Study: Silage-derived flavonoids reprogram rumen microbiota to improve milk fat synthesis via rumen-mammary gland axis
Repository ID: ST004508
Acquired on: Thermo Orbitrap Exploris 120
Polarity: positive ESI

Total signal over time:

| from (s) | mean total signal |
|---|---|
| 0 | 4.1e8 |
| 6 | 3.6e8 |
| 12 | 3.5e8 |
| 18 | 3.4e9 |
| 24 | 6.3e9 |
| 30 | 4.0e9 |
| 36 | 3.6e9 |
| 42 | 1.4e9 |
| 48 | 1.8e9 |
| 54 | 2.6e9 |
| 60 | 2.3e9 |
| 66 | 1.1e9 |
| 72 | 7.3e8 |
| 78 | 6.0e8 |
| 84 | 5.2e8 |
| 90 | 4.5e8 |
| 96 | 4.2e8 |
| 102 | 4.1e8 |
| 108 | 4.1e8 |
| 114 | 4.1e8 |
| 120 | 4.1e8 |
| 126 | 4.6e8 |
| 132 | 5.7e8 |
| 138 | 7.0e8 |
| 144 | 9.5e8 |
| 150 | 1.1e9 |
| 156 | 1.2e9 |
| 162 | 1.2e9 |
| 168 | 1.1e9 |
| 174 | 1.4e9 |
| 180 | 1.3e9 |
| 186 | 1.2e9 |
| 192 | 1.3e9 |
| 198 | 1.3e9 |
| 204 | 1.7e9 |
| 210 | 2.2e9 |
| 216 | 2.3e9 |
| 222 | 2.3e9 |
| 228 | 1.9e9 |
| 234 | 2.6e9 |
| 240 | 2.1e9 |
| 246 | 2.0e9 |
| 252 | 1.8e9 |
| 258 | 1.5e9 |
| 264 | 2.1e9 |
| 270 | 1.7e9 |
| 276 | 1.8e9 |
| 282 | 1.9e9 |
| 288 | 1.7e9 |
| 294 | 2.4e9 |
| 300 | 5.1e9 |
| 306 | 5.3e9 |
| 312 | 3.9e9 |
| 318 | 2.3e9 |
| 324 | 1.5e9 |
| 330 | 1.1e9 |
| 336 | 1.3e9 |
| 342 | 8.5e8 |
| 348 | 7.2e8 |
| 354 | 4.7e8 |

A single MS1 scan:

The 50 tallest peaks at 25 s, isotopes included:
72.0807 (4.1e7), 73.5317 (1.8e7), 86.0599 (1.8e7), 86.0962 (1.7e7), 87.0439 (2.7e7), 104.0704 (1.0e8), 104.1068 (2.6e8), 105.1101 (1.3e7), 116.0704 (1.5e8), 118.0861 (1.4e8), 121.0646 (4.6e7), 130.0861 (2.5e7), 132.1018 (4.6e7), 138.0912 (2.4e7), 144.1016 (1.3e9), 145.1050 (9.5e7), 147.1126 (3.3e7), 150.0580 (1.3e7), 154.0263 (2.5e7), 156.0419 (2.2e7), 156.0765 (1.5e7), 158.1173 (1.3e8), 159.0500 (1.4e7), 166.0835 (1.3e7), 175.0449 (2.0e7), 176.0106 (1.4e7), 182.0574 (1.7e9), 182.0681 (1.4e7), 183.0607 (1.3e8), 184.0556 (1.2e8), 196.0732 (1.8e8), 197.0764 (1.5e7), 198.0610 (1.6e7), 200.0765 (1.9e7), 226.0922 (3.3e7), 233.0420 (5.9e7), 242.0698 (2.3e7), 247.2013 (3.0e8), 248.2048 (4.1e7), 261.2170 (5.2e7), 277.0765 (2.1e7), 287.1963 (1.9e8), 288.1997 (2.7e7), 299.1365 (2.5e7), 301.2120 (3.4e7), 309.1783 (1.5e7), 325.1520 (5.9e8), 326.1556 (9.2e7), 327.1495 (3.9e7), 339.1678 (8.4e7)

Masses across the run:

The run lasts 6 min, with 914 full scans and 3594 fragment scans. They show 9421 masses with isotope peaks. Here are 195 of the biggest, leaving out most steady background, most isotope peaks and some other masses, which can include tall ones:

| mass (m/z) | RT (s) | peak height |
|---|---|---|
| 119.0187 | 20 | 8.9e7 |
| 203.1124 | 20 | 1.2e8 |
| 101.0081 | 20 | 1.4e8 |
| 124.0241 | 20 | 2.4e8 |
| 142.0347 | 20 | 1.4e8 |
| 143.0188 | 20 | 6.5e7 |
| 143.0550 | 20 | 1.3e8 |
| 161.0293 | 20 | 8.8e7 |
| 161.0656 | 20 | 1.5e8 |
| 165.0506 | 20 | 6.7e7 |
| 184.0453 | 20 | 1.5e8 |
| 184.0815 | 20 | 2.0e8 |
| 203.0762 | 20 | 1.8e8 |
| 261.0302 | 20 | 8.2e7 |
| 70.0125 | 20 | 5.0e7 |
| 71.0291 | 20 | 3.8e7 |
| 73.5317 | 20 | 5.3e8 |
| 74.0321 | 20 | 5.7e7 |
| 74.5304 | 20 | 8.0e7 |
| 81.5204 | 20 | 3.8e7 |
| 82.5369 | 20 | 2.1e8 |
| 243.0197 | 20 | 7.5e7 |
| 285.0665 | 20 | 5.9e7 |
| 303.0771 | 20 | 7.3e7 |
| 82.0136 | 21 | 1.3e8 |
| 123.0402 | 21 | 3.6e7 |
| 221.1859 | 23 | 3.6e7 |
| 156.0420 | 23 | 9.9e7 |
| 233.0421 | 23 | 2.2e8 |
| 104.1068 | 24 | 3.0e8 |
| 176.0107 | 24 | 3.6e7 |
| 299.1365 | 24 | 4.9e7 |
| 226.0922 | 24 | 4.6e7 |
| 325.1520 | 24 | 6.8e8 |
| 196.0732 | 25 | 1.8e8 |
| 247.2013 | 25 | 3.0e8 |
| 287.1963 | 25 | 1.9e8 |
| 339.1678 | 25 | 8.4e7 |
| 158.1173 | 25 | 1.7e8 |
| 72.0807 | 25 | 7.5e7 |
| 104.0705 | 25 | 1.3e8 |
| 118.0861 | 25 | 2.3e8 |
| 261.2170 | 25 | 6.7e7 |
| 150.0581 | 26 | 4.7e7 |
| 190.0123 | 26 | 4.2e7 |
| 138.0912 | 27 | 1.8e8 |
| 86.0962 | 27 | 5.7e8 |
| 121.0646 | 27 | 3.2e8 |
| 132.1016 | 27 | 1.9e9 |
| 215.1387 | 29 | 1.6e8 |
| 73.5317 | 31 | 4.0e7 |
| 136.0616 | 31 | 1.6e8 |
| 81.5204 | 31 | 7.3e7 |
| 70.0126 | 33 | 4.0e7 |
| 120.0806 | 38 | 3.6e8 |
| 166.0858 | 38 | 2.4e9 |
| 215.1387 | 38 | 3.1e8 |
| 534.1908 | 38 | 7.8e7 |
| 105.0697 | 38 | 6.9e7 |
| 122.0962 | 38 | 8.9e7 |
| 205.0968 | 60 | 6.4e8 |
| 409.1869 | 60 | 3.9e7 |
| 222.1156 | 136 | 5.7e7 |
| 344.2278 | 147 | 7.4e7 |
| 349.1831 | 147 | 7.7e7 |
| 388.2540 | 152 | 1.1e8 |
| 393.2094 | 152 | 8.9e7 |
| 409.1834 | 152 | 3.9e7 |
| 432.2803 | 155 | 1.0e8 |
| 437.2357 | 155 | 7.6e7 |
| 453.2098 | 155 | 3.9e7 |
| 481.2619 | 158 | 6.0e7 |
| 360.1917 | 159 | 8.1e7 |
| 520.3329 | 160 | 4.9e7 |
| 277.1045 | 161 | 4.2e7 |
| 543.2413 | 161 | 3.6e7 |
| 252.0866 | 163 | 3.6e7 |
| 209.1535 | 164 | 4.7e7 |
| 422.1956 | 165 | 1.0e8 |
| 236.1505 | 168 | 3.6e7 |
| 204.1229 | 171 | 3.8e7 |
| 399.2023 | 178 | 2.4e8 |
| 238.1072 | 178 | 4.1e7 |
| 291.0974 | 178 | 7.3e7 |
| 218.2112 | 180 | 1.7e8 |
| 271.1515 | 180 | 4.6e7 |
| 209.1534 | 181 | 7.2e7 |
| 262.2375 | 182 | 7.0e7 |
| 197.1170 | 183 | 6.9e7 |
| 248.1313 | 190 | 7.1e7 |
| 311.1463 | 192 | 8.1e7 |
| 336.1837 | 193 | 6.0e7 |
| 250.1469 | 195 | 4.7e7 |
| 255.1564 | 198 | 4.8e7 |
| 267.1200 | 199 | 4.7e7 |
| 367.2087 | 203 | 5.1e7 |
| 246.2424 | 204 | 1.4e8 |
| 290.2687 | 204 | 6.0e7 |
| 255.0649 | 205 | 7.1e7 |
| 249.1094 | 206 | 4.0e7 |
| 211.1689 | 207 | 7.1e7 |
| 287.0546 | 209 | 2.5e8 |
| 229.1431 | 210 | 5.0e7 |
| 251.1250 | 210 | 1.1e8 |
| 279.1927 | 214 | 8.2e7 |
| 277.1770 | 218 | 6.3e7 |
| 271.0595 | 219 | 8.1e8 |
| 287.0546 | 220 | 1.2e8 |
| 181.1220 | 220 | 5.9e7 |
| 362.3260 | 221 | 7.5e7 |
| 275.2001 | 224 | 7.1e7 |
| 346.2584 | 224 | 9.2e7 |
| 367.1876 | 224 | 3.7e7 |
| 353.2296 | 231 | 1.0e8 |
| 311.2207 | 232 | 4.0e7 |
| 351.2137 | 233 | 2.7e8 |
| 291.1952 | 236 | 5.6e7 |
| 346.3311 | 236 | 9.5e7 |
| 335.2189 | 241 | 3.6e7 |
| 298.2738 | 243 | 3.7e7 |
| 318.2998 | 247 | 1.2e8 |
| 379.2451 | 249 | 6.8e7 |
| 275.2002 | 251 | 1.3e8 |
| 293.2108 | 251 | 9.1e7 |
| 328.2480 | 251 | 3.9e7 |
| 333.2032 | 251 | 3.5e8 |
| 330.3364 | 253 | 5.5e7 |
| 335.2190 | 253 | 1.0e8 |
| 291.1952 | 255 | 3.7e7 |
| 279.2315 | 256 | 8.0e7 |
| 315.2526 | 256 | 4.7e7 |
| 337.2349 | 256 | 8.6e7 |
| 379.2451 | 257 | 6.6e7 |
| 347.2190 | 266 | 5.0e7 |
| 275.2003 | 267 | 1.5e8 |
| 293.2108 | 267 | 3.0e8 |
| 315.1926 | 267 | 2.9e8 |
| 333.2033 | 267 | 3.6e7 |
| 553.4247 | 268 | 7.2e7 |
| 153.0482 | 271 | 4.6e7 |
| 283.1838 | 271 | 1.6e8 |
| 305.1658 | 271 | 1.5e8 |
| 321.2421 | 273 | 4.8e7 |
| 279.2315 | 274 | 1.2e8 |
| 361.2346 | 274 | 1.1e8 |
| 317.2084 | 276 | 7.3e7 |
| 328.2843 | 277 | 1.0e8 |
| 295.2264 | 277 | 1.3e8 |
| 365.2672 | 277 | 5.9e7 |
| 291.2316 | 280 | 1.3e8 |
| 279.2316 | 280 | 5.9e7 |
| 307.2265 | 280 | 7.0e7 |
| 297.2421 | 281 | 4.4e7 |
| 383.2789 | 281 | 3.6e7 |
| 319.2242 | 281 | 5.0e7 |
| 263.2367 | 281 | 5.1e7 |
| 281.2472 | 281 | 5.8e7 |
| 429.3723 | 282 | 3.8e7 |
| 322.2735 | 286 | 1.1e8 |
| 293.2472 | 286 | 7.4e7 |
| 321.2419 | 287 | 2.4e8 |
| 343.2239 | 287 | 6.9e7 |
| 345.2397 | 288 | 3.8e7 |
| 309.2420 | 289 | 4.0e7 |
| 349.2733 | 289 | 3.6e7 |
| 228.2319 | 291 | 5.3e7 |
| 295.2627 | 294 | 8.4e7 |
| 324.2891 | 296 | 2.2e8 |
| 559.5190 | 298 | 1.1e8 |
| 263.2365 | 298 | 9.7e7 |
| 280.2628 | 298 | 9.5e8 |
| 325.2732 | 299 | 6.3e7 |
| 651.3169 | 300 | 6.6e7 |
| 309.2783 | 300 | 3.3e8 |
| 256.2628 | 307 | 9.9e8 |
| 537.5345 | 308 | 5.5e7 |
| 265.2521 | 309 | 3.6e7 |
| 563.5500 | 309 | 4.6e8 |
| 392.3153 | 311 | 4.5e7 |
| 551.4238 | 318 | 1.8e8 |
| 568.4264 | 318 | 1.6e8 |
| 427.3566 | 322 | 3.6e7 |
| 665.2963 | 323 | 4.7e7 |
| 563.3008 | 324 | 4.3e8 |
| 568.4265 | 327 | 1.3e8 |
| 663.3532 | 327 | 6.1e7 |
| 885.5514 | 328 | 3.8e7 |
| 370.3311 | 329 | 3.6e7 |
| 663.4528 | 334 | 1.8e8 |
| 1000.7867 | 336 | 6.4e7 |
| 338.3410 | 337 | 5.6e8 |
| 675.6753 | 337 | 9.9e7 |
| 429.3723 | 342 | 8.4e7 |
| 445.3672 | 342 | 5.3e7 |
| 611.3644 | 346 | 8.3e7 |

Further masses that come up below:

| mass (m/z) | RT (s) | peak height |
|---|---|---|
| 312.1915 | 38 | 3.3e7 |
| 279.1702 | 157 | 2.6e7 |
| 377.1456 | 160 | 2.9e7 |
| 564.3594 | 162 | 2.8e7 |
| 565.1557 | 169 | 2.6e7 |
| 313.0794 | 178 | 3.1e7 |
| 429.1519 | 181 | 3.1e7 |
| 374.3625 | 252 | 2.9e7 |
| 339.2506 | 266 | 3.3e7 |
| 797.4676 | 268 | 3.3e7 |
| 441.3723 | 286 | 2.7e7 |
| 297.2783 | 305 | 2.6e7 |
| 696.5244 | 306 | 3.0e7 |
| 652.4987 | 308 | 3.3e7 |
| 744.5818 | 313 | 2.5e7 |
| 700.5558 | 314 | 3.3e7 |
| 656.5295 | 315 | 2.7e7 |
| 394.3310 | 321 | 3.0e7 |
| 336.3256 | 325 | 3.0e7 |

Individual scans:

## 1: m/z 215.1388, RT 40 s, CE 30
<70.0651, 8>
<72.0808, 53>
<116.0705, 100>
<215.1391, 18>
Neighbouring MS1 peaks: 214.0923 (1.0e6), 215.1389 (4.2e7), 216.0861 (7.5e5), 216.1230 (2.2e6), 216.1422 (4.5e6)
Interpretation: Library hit: Valylproline; C10H18N2O3; [M+H]+; CC(C)C(N)C(=O)N1CCCC1C(=O)O.
Peak assignments: 70.0651 = C4H8N+ pyrrolinium (proline/pyrrolidine immonium); 72.0808 = C4H10N+ valine immonium; 116.0705 = C5H10NO2+ (*N1CCCC1C(=O)O); 215.1391 = precursor

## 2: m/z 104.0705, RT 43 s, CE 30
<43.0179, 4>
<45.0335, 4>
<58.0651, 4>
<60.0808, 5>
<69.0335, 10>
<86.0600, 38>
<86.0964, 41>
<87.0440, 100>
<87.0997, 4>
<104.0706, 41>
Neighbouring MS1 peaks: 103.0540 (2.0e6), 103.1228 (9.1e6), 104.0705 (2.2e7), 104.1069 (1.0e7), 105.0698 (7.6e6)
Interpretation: Likely gamma-Aminobutyric acid, NCCCC(=O)O (C4H9NO2, [M+H]+). Estimated probability 0.83. Likely class: Carboxylic acids and derivatives.
Peak assignments: 43.0179 = C2H3O+ loss of C2H7NO; 45.0335 = C2H5O+ loss of C2H5NO; 60.0808 = C3H10N+ loss of CO2; 69.0335 = C4H5O+ loss of H2O + NH3; 86.0600 = C4H8NO+ loss of H2O; 87.0440 = C4H7O2+ loss of NH3; 104.0706 = precursor
Possible structures for C4H9NO2 [M+H]+ (probability): 83% gamma-Aminobutyric acid, NCCCC(=O)O; 17% other

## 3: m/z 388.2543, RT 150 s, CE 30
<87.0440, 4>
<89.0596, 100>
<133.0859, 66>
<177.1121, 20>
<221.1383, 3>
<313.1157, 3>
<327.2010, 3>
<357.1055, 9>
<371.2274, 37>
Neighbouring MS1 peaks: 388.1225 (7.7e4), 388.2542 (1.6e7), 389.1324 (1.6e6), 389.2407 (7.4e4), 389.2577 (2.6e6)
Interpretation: Octaethylene glycol, OCCOCCOCCOCCOCCOCCOCCOCCO; C16H34O9, [M+NH4]+. No standard was run. Estimated probability 0.91. Likely class: Organooxygen compounds.
Peak assignments: 89.0596 = C4H9O2+ (*CCOCCO); 133.0859 = C6H13O3+ (*CCOCCOCCO); 177.1121 = C8H17O4+ (*CCOCCOCCOCCO); 371.2274 = C16H35O9+ loss of NH3
Possible structures for C16H34O9 [M+NH4]+ (probability): 91% Octaethylene glycol, OCCOCCOCCOCCOCCOCCOCCOCCO; 9% other

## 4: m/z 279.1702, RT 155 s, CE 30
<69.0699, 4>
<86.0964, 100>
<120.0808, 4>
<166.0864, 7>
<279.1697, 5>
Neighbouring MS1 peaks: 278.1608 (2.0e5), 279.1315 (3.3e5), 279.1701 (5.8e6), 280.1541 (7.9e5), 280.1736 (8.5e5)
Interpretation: Putatively H-Leu-Phe-OH (C15H22N2O3, [M+H]+): CC(C)CC(N)C(=O)NC(Cc1ccccc1)C(=O)O Regioisomers cannot be ruled out by MS2.
Peak assignments: 69.0699 = C5H9+; 86.0964 = C5H12N+ loss of C10H11NO3; 120.0808 = C8H10N+ loss of C7H13NO3; 166.0864 = C9H12NO2+ loss of C6H11NO; 279.1697 = precursor

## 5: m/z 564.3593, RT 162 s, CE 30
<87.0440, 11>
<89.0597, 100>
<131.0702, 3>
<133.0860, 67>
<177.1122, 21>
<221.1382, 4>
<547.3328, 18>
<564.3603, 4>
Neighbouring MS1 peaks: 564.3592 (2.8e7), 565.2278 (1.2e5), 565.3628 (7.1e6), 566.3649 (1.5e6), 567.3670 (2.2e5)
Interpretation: Level 2: dodecaethylene glycol | C24H50O13 | [M+NH4]+ | OCCOCCOCCOCCOCCOCCOCCOCCOCCOCCOCCOCCO Regioisomers cannot be ruled out by MS2. Class: Organic oxygen compounds / Organooxygen compounds.
Peak assignments: 87.0440 = C4H7O2+; 89.0597 = C4H9O2+ (*CCOCCO); 131.0702 = C6H11O3+; 133.0860 = C6H13O3+ (*CCOCCOCCO); 177.1122 = C8H17O4+ (*CCOCCOCCOCCO); 221.1382 = C10H21O5+ (*CCOCCOCCOCCOCCO); 547.3328 = C24H51O13+ loss of NH3; 564.3603 = precursor

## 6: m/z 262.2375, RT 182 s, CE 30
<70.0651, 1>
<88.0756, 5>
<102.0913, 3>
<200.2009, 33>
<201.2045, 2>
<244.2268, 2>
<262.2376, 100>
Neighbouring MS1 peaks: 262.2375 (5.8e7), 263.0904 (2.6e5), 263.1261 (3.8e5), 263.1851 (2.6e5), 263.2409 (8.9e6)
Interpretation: Likely 2-[2-(2-hydroxyethoxy)ethyl-octylamino]ethanol, CCCCCCCCN(CCO)CCOCCO (C14H31NO3, [M+H]+). Estimated probability 0.70.
Peak assignments: 88.0756 = C4H10NO+ loss of C10H22O2; 102.0913 = C5H12NO+ loss of C9H20O2; 200.2009 = C12H26NO+ (*CCN(CCO)CCCCCCCC); 244.2268 = C14H30NO2+ loss of H2O; 262.2376 = precursor
Possible structures for C14H31NO3 [M+H]+ (probability): 70% 2-[2-(2-hydroxyethoxy)ethyl-octylamino]ethanol, CCCCCCCCN(CCO)CCOCCO; 30% other

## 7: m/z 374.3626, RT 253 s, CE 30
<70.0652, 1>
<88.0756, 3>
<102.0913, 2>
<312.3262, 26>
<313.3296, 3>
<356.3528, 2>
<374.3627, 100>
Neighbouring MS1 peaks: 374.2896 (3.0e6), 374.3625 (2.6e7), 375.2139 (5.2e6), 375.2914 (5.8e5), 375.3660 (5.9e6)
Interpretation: Tentatively 2-[hexadecyl-[2-(2-hydroxyethoxy)ethyl]amino]ethanol, CCCCCCCCCCCCCCCCN(CCO)CCOCCO or a related isomer (C22H47NO3, [M+H]+). Estimated probability 0.61.
Peak assignments: 88.0756 = C4H10NO+; 102.0913 = C5H12NO+; 312.3262 = C20H42NO+ loss of C2H6O2; 356.3528 = C22H46NO2+ loss of H2O; 374.3627 = precursor

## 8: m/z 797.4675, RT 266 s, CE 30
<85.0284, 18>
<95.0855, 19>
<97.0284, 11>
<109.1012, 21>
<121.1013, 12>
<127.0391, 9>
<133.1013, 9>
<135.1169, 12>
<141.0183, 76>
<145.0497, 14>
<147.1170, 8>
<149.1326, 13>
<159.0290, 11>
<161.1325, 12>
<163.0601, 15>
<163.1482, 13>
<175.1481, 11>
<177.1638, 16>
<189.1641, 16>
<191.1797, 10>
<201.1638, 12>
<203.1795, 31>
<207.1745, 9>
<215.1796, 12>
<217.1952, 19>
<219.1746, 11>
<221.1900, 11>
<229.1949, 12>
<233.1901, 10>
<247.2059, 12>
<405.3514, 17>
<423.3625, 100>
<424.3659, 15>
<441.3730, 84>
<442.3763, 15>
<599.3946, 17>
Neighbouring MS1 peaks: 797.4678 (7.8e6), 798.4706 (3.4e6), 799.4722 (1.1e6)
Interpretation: Tentatively Soyasaponin III, CC1(C)CC(O)C2(C)CCC3(C)C(=CCC4C5(C)CCC(OC6OC(C(=O)O)C(O)C(O)C6OC6OC(CO)C(O)C(O)C6O)C(C)(CO)C5CCC43C)C2C1 or a related isomer (C42H68O14, [M+H]+). Estimated probability 0.67. Likely class: Prenol lipids.
Peak assignments: 85.0284 = C4H5O2+; 95.0855 = C7H11+; 97.0284 = C5H5O2+; 109.1012 = C8H13+; 121.1013 = C9H13+; 127.0391 = C6H7O3+; 133.1013 = C10H13+; 135.1169 = C10H15+; 141.0183 = C6H5O4+; 145.0497 = C6H9O4+; 147.1170 = C11H15+; 149.1326 = C11H17+; 159.0290 = C6H7O5+; 161.1325 = C12H17+; 163.0601 = C6H11O5+; 163.1482 = C12H19+; 175.1481 = C13H19+; 177.1638 = C13H21+; 189.1641 = C14H21+; 191.1797 = C14H23+; 201.1638 = C15H21+; 203.1795 = C15H23+; 207.1745 = C14H23O+; 215.1796 = C16H23+; 217.1952 = C16H25+; 219.1746 = C15H23O+; 221.1900 = C15H25O+; 229.1949 = C17H25+; 233.1901 = C16H25O+; 247.2059 = C17H27O+; 405.3514 = C30H45+; 423.3625 = C30H47O+; 441.3730 = C30H49O2+; 599.3946 = C36H55O7+ loss of C6H14O7

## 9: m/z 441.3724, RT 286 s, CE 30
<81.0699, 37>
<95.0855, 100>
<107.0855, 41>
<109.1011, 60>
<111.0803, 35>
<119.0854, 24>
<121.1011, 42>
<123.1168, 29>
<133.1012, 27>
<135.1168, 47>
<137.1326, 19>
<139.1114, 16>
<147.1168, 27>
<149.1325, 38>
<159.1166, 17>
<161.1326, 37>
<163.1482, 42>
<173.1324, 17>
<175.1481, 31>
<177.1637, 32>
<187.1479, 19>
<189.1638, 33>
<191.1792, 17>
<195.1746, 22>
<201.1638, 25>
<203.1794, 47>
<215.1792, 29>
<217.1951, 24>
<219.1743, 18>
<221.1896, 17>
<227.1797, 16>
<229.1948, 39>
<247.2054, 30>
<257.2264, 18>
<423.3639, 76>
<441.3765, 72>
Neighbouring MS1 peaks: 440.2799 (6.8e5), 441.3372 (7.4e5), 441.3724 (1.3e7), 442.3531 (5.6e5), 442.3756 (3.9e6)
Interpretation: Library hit: Soyaspongenol C; C30H48O2; [M+H]+; CC1(C)C=CC2(C)CCC3(C)C(=CCC4C5(C)CCC(O)C(C)(CO)C5CCC43C)C2C1. No standard was run, so an isomer is possible. (Prenol lipids).
Peak assignments: 81.0699 = C6H9+; 95.0855 = C7H11+; 107.0855 = C8H11+; 109.1011 = C8H13+; 111.0803 = C7H11O+; 119.0854 = C9H11+; 121.1011 = C9H13+; 123.1168 = C9H15+; 133.1012 = C10H13+; 135.1168 = C10H15+; 137.1326 = C10H17+; 147.1168 = C11H15+; 149.1325 = C11H17+; 159.1166 = C12H15+; 161.1326 = C12H17+; 163.1482 = C12H19+; 173.1324 = C13H17+; 175.1481 = C13H19+; 177.1637 = C13H21+; 187.1479 = C14H19+; 189.1638 = C14H21+; 191.1792 = C14H23+; 201.1638 = C15H21+; 203.1794 = C15H23+; 215.1792 = C16H23+; 217.1951 = C16H25+; 219.1743 = C15H23O+; 221.1896 = C15H25O+; 227.1797 = C17H23+; 229.1948 = C17H25+; 247.2054 = C17H27O+ loss of C13H22O; 257.2264 = C19H29+ loss of C11H20O2; 441.3765 = precursor

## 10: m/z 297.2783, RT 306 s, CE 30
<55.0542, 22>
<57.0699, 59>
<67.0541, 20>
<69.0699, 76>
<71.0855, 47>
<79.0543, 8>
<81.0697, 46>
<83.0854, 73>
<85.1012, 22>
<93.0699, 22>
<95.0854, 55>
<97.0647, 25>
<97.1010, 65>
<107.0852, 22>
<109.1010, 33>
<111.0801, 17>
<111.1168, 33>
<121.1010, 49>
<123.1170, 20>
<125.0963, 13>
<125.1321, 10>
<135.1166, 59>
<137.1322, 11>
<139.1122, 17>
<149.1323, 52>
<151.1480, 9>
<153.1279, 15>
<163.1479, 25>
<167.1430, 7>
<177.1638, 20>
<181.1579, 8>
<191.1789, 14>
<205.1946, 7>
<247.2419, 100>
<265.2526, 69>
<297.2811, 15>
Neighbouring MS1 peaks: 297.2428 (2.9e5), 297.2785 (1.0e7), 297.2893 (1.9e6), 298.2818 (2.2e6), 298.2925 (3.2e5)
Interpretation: A weak lead: FA 18:1 methyl ester, C19H36O2, [M+H]+. Estimated probability 0.65.
Peak assignments: 55.0542 = C4H7+; 57.0699 = C4H9+; 67.0541 = C5H7+; 69.0699 = C5H9+; 71.0855 = C5H11+; 79.0543 = C6H7+; 81.0697 = C6H9+; 83.0854 = C6H11+; 85.1012 = C6H13+; 93.0699 = C7H9+; 95.0854 = C7H11+; 97.0647 = C6H9O+; 97.1010 = C7H13+; 107.0852 = C8H11+; 109.1010 = C8H13+ loss of C11H24O2; 111.0801 = C7H11O+ loss of C12H26O; 111.1168 = C8H15+ loss of C11H22O2; 121.1010 = C9H13+; 123.1170 = C9H15+ loss of C10H22O2; 125.0963 = C8H13O+ loss of C11H24O; 125.1321 = C9H17+ loss of C10H20O2; 135.1166 = C10H15+; 137.1322 = C10H17+ loss of C9H20O2; 139.1122 = C9H15O+ loss of C10H22O; 149.1323 = C11H17+; 151.1480 = C11H19+ loss of C8H18O2; 153.1279 = C10H17O+ loss of C9H20O; 163.1479 = C12H19+; 167.1430 = C11H19O+ loss of C8H18O; 181.1579 = C12H21O+ loss of C7H16O; 247.2419 = C18H31+; 265.2526 = C18H33O+ loss of CH4O; 297.2811 = precursor

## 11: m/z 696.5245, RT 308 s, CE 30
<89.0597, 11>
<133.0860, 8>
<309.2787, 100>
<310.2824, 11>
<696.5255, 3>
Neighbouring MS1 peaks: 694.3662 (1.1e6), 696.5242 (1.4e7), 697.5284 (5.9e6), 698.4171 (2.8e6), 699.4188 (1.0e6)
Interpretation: Tentatively CCCCCCCCC=CCCCCCCCC(=O)OCCOCCOCCOCCOCCOCCOCCOCCOCCO or a related isomer (C36H70O11, [M+NH4]+). Estimated probability 0.65. Likely class: Fatty Acyls.
Peak assignments: 89.0597 = C4H9O2+; 133.0860 = C6H13O3+; 309.2787 = C20H37O2+; 696.5255 = precursor

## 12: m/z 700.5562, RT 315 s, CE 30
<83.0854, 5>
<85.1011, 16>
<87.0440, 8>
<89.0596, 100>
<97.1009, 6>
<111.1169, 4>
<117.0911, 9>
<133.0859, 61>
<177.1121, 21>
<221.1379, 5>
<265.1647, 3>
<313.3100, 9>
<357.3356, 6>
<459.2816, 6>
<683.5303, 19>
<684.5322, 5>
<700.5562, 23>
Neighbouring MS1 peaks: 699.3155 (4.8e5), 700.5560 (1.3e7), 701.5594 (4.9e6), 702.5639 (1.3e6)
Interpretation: Tentatively CCCCCCCCCCCCCCCCOCCOCCOCCOCCOCCOCCOCCOCCOCCOCCO or a related isomer (C36H74O11, [M+NH4]+). Estimated probability 0.51. Likely class: Organooxygen compounds.
Peak assignments: 83.0854 = C6H11+; 85.1011 = C6H13+; 87.0440 = C4H7O2+; 89.0596 = C4H9O2+; 97.1009 = C7H13+; 117.0911 = C6H13O2+; 133.0859 = C6H13O3+; 177.1121 = C8H17O4+; 221.1379 = C10H21O5+; 313.3100 = C20H41O2+; 357.3356 = C22H45O3+; 683.5303 = C36H75O11+ loss of NH3; 700.5562 = precursor

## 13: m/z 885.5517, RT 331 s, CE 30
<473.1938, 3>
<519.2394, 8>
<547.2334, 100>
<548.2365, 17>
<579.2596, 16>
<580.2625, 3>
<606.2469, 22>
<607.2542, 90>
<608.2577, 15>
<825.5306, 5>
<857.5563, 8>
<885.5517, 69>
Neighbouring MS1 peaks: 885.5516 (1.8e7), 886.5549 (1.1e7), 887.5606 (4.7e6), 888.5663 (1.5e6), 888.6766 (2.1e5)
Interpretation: Tentatively Pheophytin-b, C=Cc1c(C)c2cc3nc(c4c5[nH]c(cc6nc(cc1[nH]2)C(C=O)=C6CC)c(C)c5C(=O)C4C(=O)OC)C(CCC(=O)OCC=C(C)CCCC(C)CCCC(C)CCCC(C)C)C3C or a related isomer (C55H72N4O6, [M+H]+). Estimated probability 0.65. Likely class: Tetrapyrroles and derivatives.
Peak assignments: 519.2394 = C32H31N4O3+; 547.2334 = C33H31N4O4+; 579.2596 = C34H35N4O5+; 606.2469 = C35H34N4O6+•; 607.2542 = C35H35N4O6+; 825.5306 = C53H69N4O4+ loss of C2H4O2; 857.5563 = C54H73N4O5+ loss of CO; 885.5517 = precursor

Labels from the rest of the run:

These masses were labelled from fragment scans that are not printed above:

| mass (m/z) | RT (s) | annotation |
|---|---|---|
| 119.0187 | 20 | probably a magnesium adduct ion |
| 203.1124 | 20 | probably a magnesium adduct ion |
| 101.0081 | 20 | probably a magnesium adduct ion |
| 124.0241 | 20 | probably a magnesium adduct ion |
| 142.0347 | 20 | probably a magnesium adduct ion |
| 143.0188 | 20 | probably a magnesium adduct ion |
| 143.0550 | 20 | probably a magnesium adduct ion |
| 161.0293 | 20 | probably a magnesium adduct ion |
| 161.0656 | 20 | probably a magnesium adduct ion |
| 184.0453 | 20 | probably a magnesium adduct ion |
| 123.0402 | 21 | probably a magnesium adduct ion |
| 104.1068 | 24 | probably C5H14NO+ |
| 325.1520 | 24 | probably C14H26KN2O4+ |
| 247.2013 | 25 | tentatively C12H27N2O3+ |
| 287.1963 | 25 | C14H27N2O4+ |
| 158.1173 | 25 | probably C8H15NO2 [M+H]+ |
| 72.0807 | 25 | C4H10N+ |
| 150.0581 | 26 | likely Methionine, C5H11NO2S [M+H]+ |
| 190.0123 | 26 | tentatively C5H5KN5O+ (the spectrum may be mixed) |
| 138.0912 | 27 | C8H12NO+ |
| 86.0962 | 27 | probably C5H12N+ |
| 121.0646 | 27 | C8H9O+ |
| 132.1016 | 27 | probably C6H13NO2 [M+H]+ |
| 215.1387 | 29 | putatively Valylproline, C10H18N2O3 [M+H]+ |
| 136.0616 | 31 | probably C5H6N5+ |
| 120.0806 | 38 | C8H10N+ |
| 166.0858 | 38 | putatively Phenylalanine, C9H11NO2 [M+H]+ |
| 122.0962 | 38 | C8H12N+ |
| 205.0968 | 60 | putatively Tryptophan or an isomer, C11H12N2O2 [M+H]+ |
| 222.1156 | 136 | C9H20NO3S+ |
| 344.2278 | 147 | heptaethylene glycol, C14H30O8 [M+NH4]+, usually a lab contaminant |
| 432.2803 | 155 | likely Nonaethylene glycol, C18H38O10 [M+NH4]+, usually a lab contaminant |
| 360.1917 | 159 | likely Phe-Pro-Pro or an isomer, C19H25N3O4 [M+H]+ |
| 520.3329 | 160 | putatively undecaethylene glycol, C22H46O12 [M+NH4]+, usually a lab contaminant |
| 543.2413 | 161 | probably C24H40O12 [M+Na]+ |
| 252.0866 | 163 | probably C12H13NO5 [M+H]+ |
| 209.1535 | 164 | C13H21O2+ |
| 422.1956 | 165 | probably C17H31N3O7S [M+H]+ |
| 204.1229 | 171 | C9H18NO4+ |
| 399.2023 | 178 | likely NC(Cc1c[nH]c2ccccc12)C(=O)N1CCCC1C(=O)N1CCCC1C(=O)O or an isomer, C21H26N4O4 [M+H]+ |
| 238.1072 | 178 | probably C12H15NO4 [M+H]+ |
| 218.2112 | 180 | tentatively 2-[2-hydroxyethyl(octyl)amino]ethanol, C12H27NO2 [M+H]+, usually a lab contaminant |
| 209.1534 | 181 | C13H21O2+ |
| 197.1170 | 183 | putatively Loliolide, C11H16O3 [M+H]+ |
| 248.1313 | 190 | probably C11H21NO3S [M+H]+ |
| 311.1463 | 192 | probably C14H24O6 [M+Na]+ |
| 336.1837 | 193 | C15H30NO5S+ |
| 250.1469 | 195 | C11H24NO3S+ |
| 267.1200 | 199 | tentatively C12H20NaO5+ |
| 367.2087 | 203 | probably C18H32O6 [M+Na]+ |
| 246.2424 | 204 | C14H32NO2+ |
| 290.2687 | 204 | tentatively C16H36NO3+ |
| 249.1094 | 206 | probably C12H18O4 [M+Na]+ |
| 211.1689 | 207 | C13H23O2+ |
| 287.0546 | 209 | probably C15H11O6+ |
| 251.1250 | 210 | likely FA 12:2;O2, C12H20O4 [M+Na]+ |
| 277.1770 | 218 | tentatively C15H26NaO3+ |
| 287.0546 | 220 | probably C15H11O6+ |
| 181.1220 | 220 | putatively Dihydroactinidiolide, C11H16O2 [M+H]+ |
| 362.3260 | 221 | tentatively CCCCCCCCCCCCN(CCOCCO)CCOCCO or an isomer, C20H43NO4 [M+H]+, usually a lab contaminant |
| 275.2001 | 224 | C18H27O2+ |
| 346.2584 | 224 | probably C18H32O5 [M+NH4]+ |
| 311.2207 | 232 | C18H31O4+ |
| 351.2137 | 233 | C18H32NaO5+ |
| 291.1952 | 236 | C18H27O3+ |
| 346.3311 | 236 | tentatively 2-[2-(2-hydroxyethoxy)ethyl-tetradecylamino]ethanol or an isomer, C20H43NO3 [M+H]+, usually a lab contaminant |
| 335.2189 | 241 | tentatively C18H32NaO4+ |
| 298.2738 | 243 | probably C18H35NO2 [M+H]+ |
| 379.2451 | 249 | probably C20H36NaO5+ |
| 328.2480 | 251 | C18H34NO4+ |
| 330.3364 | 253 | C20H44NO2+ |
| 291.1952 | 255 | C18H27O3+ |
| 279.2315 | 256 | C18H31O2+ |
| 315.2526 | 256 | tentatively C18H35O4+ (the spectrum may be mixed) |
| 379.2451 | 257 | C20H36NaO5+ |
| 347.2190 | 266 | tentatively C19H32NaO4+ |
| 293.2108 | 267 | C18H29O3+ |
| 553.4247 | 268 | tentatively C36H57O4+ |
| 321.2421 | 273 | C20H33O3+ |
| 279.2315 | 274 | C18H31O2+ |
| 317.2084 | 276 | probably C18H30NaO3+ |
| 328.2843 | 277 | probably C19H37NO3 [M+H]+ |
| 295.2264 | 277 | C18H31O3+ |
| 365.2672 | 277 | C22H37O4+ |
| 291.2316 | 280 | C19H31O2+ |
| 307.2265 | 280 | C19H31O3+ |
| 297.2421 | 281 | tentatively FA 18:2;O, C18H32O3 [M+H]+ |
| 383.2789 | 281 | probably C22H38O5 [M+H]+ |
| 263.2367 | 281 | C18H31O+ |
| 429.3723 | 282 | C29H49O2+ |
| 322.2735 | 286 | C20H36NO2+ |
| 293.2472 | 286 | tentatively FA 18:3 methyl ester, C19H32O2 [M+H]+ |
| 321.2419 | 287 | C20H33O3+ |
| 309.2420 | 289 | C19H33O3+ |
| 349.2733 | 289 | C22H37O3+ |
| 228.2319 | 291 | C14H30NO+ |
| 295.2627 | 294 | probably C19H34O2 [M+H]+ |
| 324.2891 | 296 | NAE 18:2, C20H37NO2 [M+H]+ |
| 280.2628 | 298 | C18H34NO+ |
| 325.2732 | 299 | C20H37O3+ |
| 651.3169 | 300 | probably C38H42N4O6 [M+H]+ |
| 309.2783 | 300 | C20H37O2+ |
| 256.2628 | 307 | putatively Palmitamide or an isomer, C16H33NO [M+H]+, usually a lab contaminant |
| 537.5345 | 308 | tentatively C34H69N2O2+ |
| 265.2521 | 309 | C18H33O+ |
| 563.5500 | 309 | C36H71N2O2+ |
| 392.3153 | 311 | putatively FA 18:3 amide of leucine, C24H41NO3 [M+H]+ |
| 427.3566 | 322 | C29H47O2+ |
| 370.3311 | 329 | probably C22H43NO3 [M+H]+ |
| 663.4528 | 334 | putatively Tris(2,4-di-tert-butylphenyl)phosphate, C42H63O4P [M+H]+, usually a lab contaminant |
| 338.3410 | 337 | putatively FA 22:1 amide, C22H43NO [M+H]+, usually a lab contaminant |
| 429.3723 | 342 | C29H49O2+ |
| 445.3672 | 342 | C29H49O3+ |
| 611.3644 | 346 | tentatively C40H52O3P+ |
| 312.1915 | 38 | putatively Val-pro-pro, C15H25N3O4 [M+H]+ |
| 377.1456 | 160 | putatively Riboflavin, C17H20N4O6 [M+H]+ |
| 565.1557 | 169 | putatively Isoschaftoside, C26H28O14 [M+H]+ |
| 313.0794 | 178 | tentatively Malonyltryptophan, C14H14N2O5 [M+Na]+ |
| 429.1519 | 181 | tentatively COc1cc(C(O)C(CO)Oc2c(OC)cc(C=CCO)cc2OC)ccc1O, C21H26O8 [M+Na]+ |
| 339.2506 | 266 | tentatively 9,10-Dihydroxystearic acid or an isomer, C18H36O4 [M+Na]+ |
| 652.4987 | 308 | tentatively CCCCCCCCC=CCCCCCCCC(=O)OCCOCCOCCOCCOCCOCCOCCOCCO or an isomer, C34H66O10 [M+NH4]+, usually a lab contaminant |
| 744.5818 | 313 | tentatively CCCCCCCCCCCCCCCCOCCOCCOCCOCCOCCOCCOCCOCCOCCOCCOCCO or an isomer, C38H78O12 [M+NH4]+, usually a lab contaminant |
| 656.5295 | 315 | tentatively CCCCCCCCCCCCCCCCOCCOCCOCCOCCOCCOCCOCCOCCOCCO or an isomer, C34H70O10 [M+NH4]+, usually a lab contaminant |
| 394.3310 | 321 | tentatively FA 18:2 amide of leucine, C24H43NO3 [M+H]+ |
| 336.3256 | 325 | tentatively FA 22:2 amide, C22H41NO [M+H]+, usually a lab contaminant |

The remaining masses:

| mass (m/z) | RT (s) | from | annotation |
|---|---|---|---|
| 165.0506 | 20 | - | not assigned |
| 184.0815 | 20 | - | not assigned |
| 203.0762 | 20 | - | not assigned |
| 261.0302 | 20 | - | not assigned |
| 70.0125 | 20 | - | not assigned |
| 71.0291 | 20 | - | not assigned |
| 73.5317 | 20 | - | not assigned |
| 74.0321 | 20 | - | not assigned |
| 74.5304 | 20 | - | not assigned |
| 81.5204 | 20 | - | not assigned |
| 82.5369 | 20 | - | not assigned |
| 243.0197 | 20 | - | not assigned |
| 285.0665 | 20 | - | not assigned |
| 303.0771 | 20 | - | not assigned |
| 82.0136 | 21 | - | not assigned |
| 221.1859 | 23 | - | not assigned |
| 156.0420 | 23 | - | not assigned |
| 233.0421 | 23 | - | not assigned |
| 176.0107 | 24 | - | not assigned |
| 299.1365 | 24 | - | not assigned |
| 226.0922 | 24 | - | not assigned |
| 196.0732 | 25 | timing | probably [M+K]+ of the molecule that gives 158.1173 (C8H15NO2) |
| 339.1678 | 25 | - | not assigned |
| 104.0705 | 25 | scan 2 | likely gamma-Aminobutyric acid, C4H9NO2 [M+H]+ |
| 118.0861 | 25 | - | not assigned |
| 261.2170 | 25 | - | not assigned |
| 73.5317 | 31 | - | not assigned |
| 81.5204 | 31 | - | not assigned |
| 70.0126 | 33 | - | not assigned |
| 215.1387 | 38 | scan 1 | putatively Valylproline, C10H18N2O3 [M+H]+ |
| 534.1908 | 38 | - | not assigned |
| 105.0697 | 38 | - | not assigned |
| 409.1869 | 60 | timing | probably [2M+H]+ of the molecule that gives 205.0968 (putatively Tryptophan or an isomer) |
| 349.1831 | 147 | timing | probably [M+Na]+ of the molecule that gives 344.2278 (heptaethylene glycol), usually a lab contaminant |
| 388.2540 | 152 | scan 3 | Octaethylene glycol, C16H34O9 [M+NH4]+, usually a lab contaminant |
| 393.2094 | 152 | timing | probably [M+Na]+ of the molecule that gives 388.2540 (Octaethylene glycol), usually a lab contaminant |
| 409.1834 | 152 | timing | probably [M+K]+ of the molecule that gives 388.2540 (Octaethylene glycol), usually a lab contaminant |
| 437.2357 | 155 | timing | probably [M+Na]+ of the molecule that gives 432.2803 (likely Nonaethylene glycol), usually a lab contaminant |
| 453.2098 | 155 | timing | probably [M+K]+ of the molecule that gives 432.2803 (likely Nonaethylene glycol), usually a lab contaminant |
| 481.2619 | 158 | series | likely a PEG-type polymer or detergent, one of a series 44.026 Da apart in neutral mass |
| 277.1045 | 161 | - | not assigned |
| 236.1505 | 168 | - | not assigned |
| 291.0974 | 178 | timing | probably [M+H]+ of the molecule that gives 313.0794 (tentatively Malonyltryptophan) |
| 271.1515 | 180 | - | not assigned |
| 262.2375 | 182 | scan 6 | likely 2-[2-(2-hydroxyethoxy)ethyl-octylamino]ethanol, C14H31NO3 [M+H]+, usually a lab contaminant |
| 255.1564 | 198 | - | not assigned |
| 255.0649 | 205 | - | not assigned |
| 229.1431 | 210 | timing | probably [M+H]+ of the molecule that gives 251.1250 (likely FA 12:2;O2) |
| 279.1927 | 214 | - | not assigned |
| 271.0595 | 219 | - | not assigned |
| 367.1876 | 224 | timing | probably [M+K]+ of the molecule that gives 346.2584 (C18H32O5) |
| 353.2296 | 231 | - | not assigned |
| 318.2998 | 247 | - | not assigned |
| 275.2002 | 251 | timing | probably [M+H-2H2O]+ of the molecule that gives 328.2480 (C18H30O4) |
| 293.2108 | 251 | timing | probably [M+H-H2O]+ of the molecule that gives 328.2480 (C18H30O4) |
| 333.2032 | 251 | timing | probably [M+Na]+ of the molecule that gives 328.2480 (C18H30O4) |
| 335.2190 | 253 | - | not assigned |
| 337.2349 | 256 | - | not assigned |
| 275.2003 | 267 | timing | probably [M+H-H2O]+ of the molecule that gives 293.2108 (C18H28O3) |
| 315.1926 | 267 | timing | probably [M+Na]+ of the molecule that gives 293.2108 (C18H28O3) |
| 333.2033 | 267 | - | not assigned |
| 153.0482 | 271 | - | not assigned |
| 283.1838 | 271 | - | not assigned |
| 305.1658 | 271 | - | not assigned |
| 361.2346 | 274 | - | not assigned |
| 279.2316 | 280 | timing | probably [M+H-H2O]+ of the molecule that gives 297.2421 (tentatively FA 18:2;O) |
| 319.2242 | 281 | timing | probably [M+Na]+ of the molecule that gives 297.2421 (tentatively FA 18:2;O) |
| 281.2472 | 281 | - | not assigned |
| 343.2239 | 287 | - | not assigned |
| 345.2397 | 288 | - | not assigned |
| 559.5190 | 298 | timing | probably [2M+H]+ of the molecule that gives 280.2628 (C18H33NO) |
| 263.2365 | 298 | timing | probably [M+H-NH3]+ of the molecule that gives 280.2628 (C18H33NO) |
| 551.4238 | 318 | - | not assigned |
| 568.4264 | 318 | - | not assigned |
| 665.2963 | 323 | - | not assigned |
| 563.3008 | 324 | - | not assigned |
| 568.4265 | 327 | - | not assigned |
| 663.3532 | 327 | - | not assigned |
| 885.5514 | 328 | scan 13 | tentatively Pheophytin-b or an isomer, C55H72N4O6 [M+H]+ |
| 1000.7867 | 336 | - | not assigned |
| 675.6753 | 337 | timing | probably [2M+H]+ of the molecule that gives 338.3410 (putatively FA 22:1 amide), usually a lab contaminant |
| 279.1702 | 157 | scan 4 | putatively H-Leu-Phe-OH or an isomer, C15H22N2O3 [M+H]+ |
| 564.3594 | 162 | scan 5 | putatively dodecaethylene glycol, C24H50O13 [M+NH4]+, usually a lab contaminant |
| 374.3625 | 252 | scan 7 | tentatively 2-[hexadecyl-[2-(2-hydroxyethoxy)ethyl]amino]ethanol or an isomer, C22H47NO3 [M+H]+, usually a lab contaminant |
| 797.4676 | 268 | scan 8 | tentatively Soyasaponin III or an isomer, C42H68O14 [M+H]+ |
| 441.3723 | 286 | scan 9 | putatively Soyaspongenol C, C30H48O2 [M+H]+ |
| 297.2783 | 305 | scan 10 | tentatively FA 18:1 methyl ester, C19H36O2 [M+H]+ |
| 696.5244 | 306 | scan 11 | tentatively CCCCCCCCC=CCCCCCCCC(=O)OCCOCCOCCOCCOCCOCCOCCOCCOCCO or an isomer, C36H70O11 [M+NH4]+, usually a lab contaminant |
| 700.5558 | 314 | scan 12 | tentatively CCCCCCCCCCCCCCCCOCCOCCOCCOCCOCCOCCOCCOCCOCCOCCO or an isomer, C36H74O11 [M+NH4]+, usually a lab contaminant |

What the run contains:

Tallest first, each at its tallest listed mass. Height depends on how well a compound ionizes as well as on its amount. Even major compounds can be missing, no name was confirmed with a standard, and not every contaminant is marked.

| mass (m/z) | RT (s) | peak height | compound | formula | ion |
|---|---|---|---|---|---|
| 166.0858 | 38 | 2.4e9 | putatively Phenylalanine | C9H11NO2 | [M+H]+ |
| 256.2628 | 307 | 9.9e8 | putatively Palmitamide or an isomer, usually a lab contaminant | C16H33NO | [M+H]+ |
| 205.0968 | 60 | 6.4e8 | putatively Tryptophan or an isomer | C11H12N2O2 | [M+H]+ |
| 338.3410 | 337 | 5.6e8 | putatively FA 22:1 amide, usually a lab contaminant | C22H43NO | [M+H]+ |
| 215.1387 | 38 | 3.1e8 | putatively Valylproline | C10H18N2O3 | [M+H]+ |
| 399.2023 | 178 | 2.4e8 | likely NC(Cc1c[nH]c2ccccc12)C(=O)N1CCCC1C(=O)N1CCCC1C(=O)O or an isomer | C21H26N4O4 | [M+H]+ |
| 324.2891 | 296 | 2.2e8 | NAE 18:2 | C20H37NO2 | [M+H]+ |
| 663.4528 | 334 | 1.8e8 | putatively Tris(2,4-di-tert-butylphenyl)phosphate, usually a lab contaminant | C42H63O4P | [M+H]+ |
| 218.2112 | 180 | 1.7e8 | tentatively 2-[2-hydroxyethyl(octyl)amino]ethanol, usually a lab contaminant | C12H27NO2 | [M+H]+ |
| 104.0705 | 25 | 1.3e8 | likely gamma-Aminobutyric acid | C4H9NO2 | [M+H]+ |
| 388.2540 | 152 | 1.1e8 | Octaethylene glycol, usually a lab contaminant | C16H34O9 | [M+NH4]+ |
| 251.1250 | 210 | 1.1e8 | likely FA 12:2;O2 | C12H20O4 | [M+Na]+ |
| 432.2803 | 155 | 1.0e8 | likely Nonaethylene glycol, usually a lab contaminant | C18H38O10 | [M+NH4]+ |
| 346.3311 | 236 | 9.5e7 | tentatively 2-[2-(2-hydroxyethoxy)ethyl-tetradecylamino]ethanol or an isomer, usually a lab contaminant | C20H43NO3 | [M+H]+ |
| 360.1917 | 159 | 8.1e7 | likely Phe-Pro-Pro or an isomer | C19H25N3O4 | [M+H]+ |
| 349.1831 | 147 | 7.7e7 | heptaethylene glycol, usually a lab contaminant | C14H30O8 | probably [M+Na]+ |
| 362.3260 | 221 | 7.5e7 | tentatively CCCCCCCCCCCCN(CCOCCO)CCOCCO or an isomer, usually a lab contaminant | C20H43NO4 | [M+H]+ |
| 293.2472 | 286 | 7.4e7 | tentatively FA 18:3 methyl ester | C19H32O2 | [M+H]+ |
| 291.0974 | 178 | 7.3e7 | tentatively Malonyltryptophan | C14H14N2O5 | probably [M+H]+ |
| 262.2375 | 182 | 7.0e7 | likely 2-[2-(2-hydroxyethoxy)ethyl-octylamino]ethanol, usually a lab contaminant | C14H31NO3 | [M+H]+ |
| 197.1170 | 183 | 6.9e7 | putatively Loliolide | C11H16O3 | [M+H]+ |
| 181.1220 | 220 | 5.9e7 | putatively Dihydroactinidiolide | C11H16O2 | [M+H]+ |
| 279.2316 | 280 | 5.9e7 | tentatively FA 18:2;O | C18H32O3 | probably [M+H-H2O]+ |
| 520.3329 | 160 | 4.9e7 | putatively undecaethylene glycol, usually a lab contaminant | C22H46O12 | [M+NH4]+ |
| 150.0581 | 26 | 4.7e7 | likely Methionine | C5H11NO2S | [M+H]+ |
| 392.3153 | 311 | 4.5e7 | putatively FA 18:3 amide of leucine | C24H41NO3 | [M+H]+ |
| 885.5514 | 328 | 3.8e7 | tentatively Pheophytin-b or an isomer | C55H72N4O6 | [M+H]+ |
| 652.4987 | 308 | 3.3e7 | tentatively CCCCCCCCC=CCCCCCCCC(=O)OCCOCCOCCOCCOCCOCCOCCOCCO or an isomer, usually a lab contaminant | C34H66O10 | [M+NH4]+ |
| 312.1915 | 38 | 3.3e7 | putatively Val-pro-pro | C15H25N3O4 | [M+H]+ |
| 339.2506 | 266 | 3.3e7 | tentatively 9,10-Dihydroxystearic acid or an isomer | C18H36O4 | [M+Na]+ |
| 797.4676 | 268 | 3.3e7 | tentatively Soyasaponin III or an isomer | C42H68O14 | [M+H]+ |
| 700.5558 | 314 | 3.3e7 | tentatively CCCCCCCCCCCCCCCCOCCOCCOCCOCCOCCOCCOCCOCCOCCOCCO or an isomer, usually a lab contaminant | C36H74O11 | [M+NH4]+ |
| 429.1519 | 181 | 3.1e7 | tentatively COc1cc(C(O)C(CO)Oc2c(OC)cc(C=CCO)cc2OC)ccc1O | C21H26O8 | [M+Na]+ |
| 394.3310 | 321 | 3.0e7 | tentatively FA 18:2 amide of leucine | C24H43NO3 | [M+H]+ |
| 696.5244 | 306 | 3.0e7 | tentatively CCCCCCCCC=CCCCCCCCC(=O)OCCOCCOCCOCCOCCOCCOCCOCCOCCO or an isomer, usually a lab contaminant | C36H70O11 | [M+NH4]+ |
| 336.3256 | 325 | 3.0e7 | tentatively FA 22:2 amide, usually a lab contaminant | C22H41NO | [M+H]+ |
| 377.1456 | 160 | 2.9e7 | putatively Riboflavin | C17H20N4O6 | [M+H]+ |
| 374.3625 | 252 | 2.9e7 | tentatively 2-[hexadecyl-[2-(2-hydroxyethoxy)ethyl]amino]ethanol or an isomer, usually a lab contaminant | C22H47NO3 | [M+H]+ |
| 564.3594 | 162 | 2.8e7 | putatively dodecaethylene glycol, usually a lab contaminant | C24H50O13 | [M+NH4]+ |
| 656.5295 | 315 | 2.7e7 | tentatively CCCCCCCCCCCCCCCCOCCOCCOCCOCCOCCOCCOCCOCCOCCO or an isomer, usually a lab contaminant | C34H70O10 | [M+NH4]+ |
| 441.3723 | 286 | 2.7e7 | putatively Soyaspongenol C | C30H48O2 | [M+H]+ |
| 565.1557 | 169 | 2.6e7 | putatively Isoschaftoside | C26H28O14 | [M+H]+ |
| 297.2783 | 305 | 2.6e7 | tentatively FA 18:1 methyl ester | C19H36O2 | [M+H]+ |
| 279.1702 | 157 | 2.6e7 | putatively H-Leu-Phe-OH or an isomer | C15H22N2O3 | [M+H]+ |
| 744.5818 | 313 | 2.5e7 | tentatively CCCCCCCCCCCCCCCCOCCOCCOCCOCCOCCOCCOCCOCCOCCOCCOCCO or an isomer, usually a lab contaminant | C38H78O12 | [M+NH4]+ |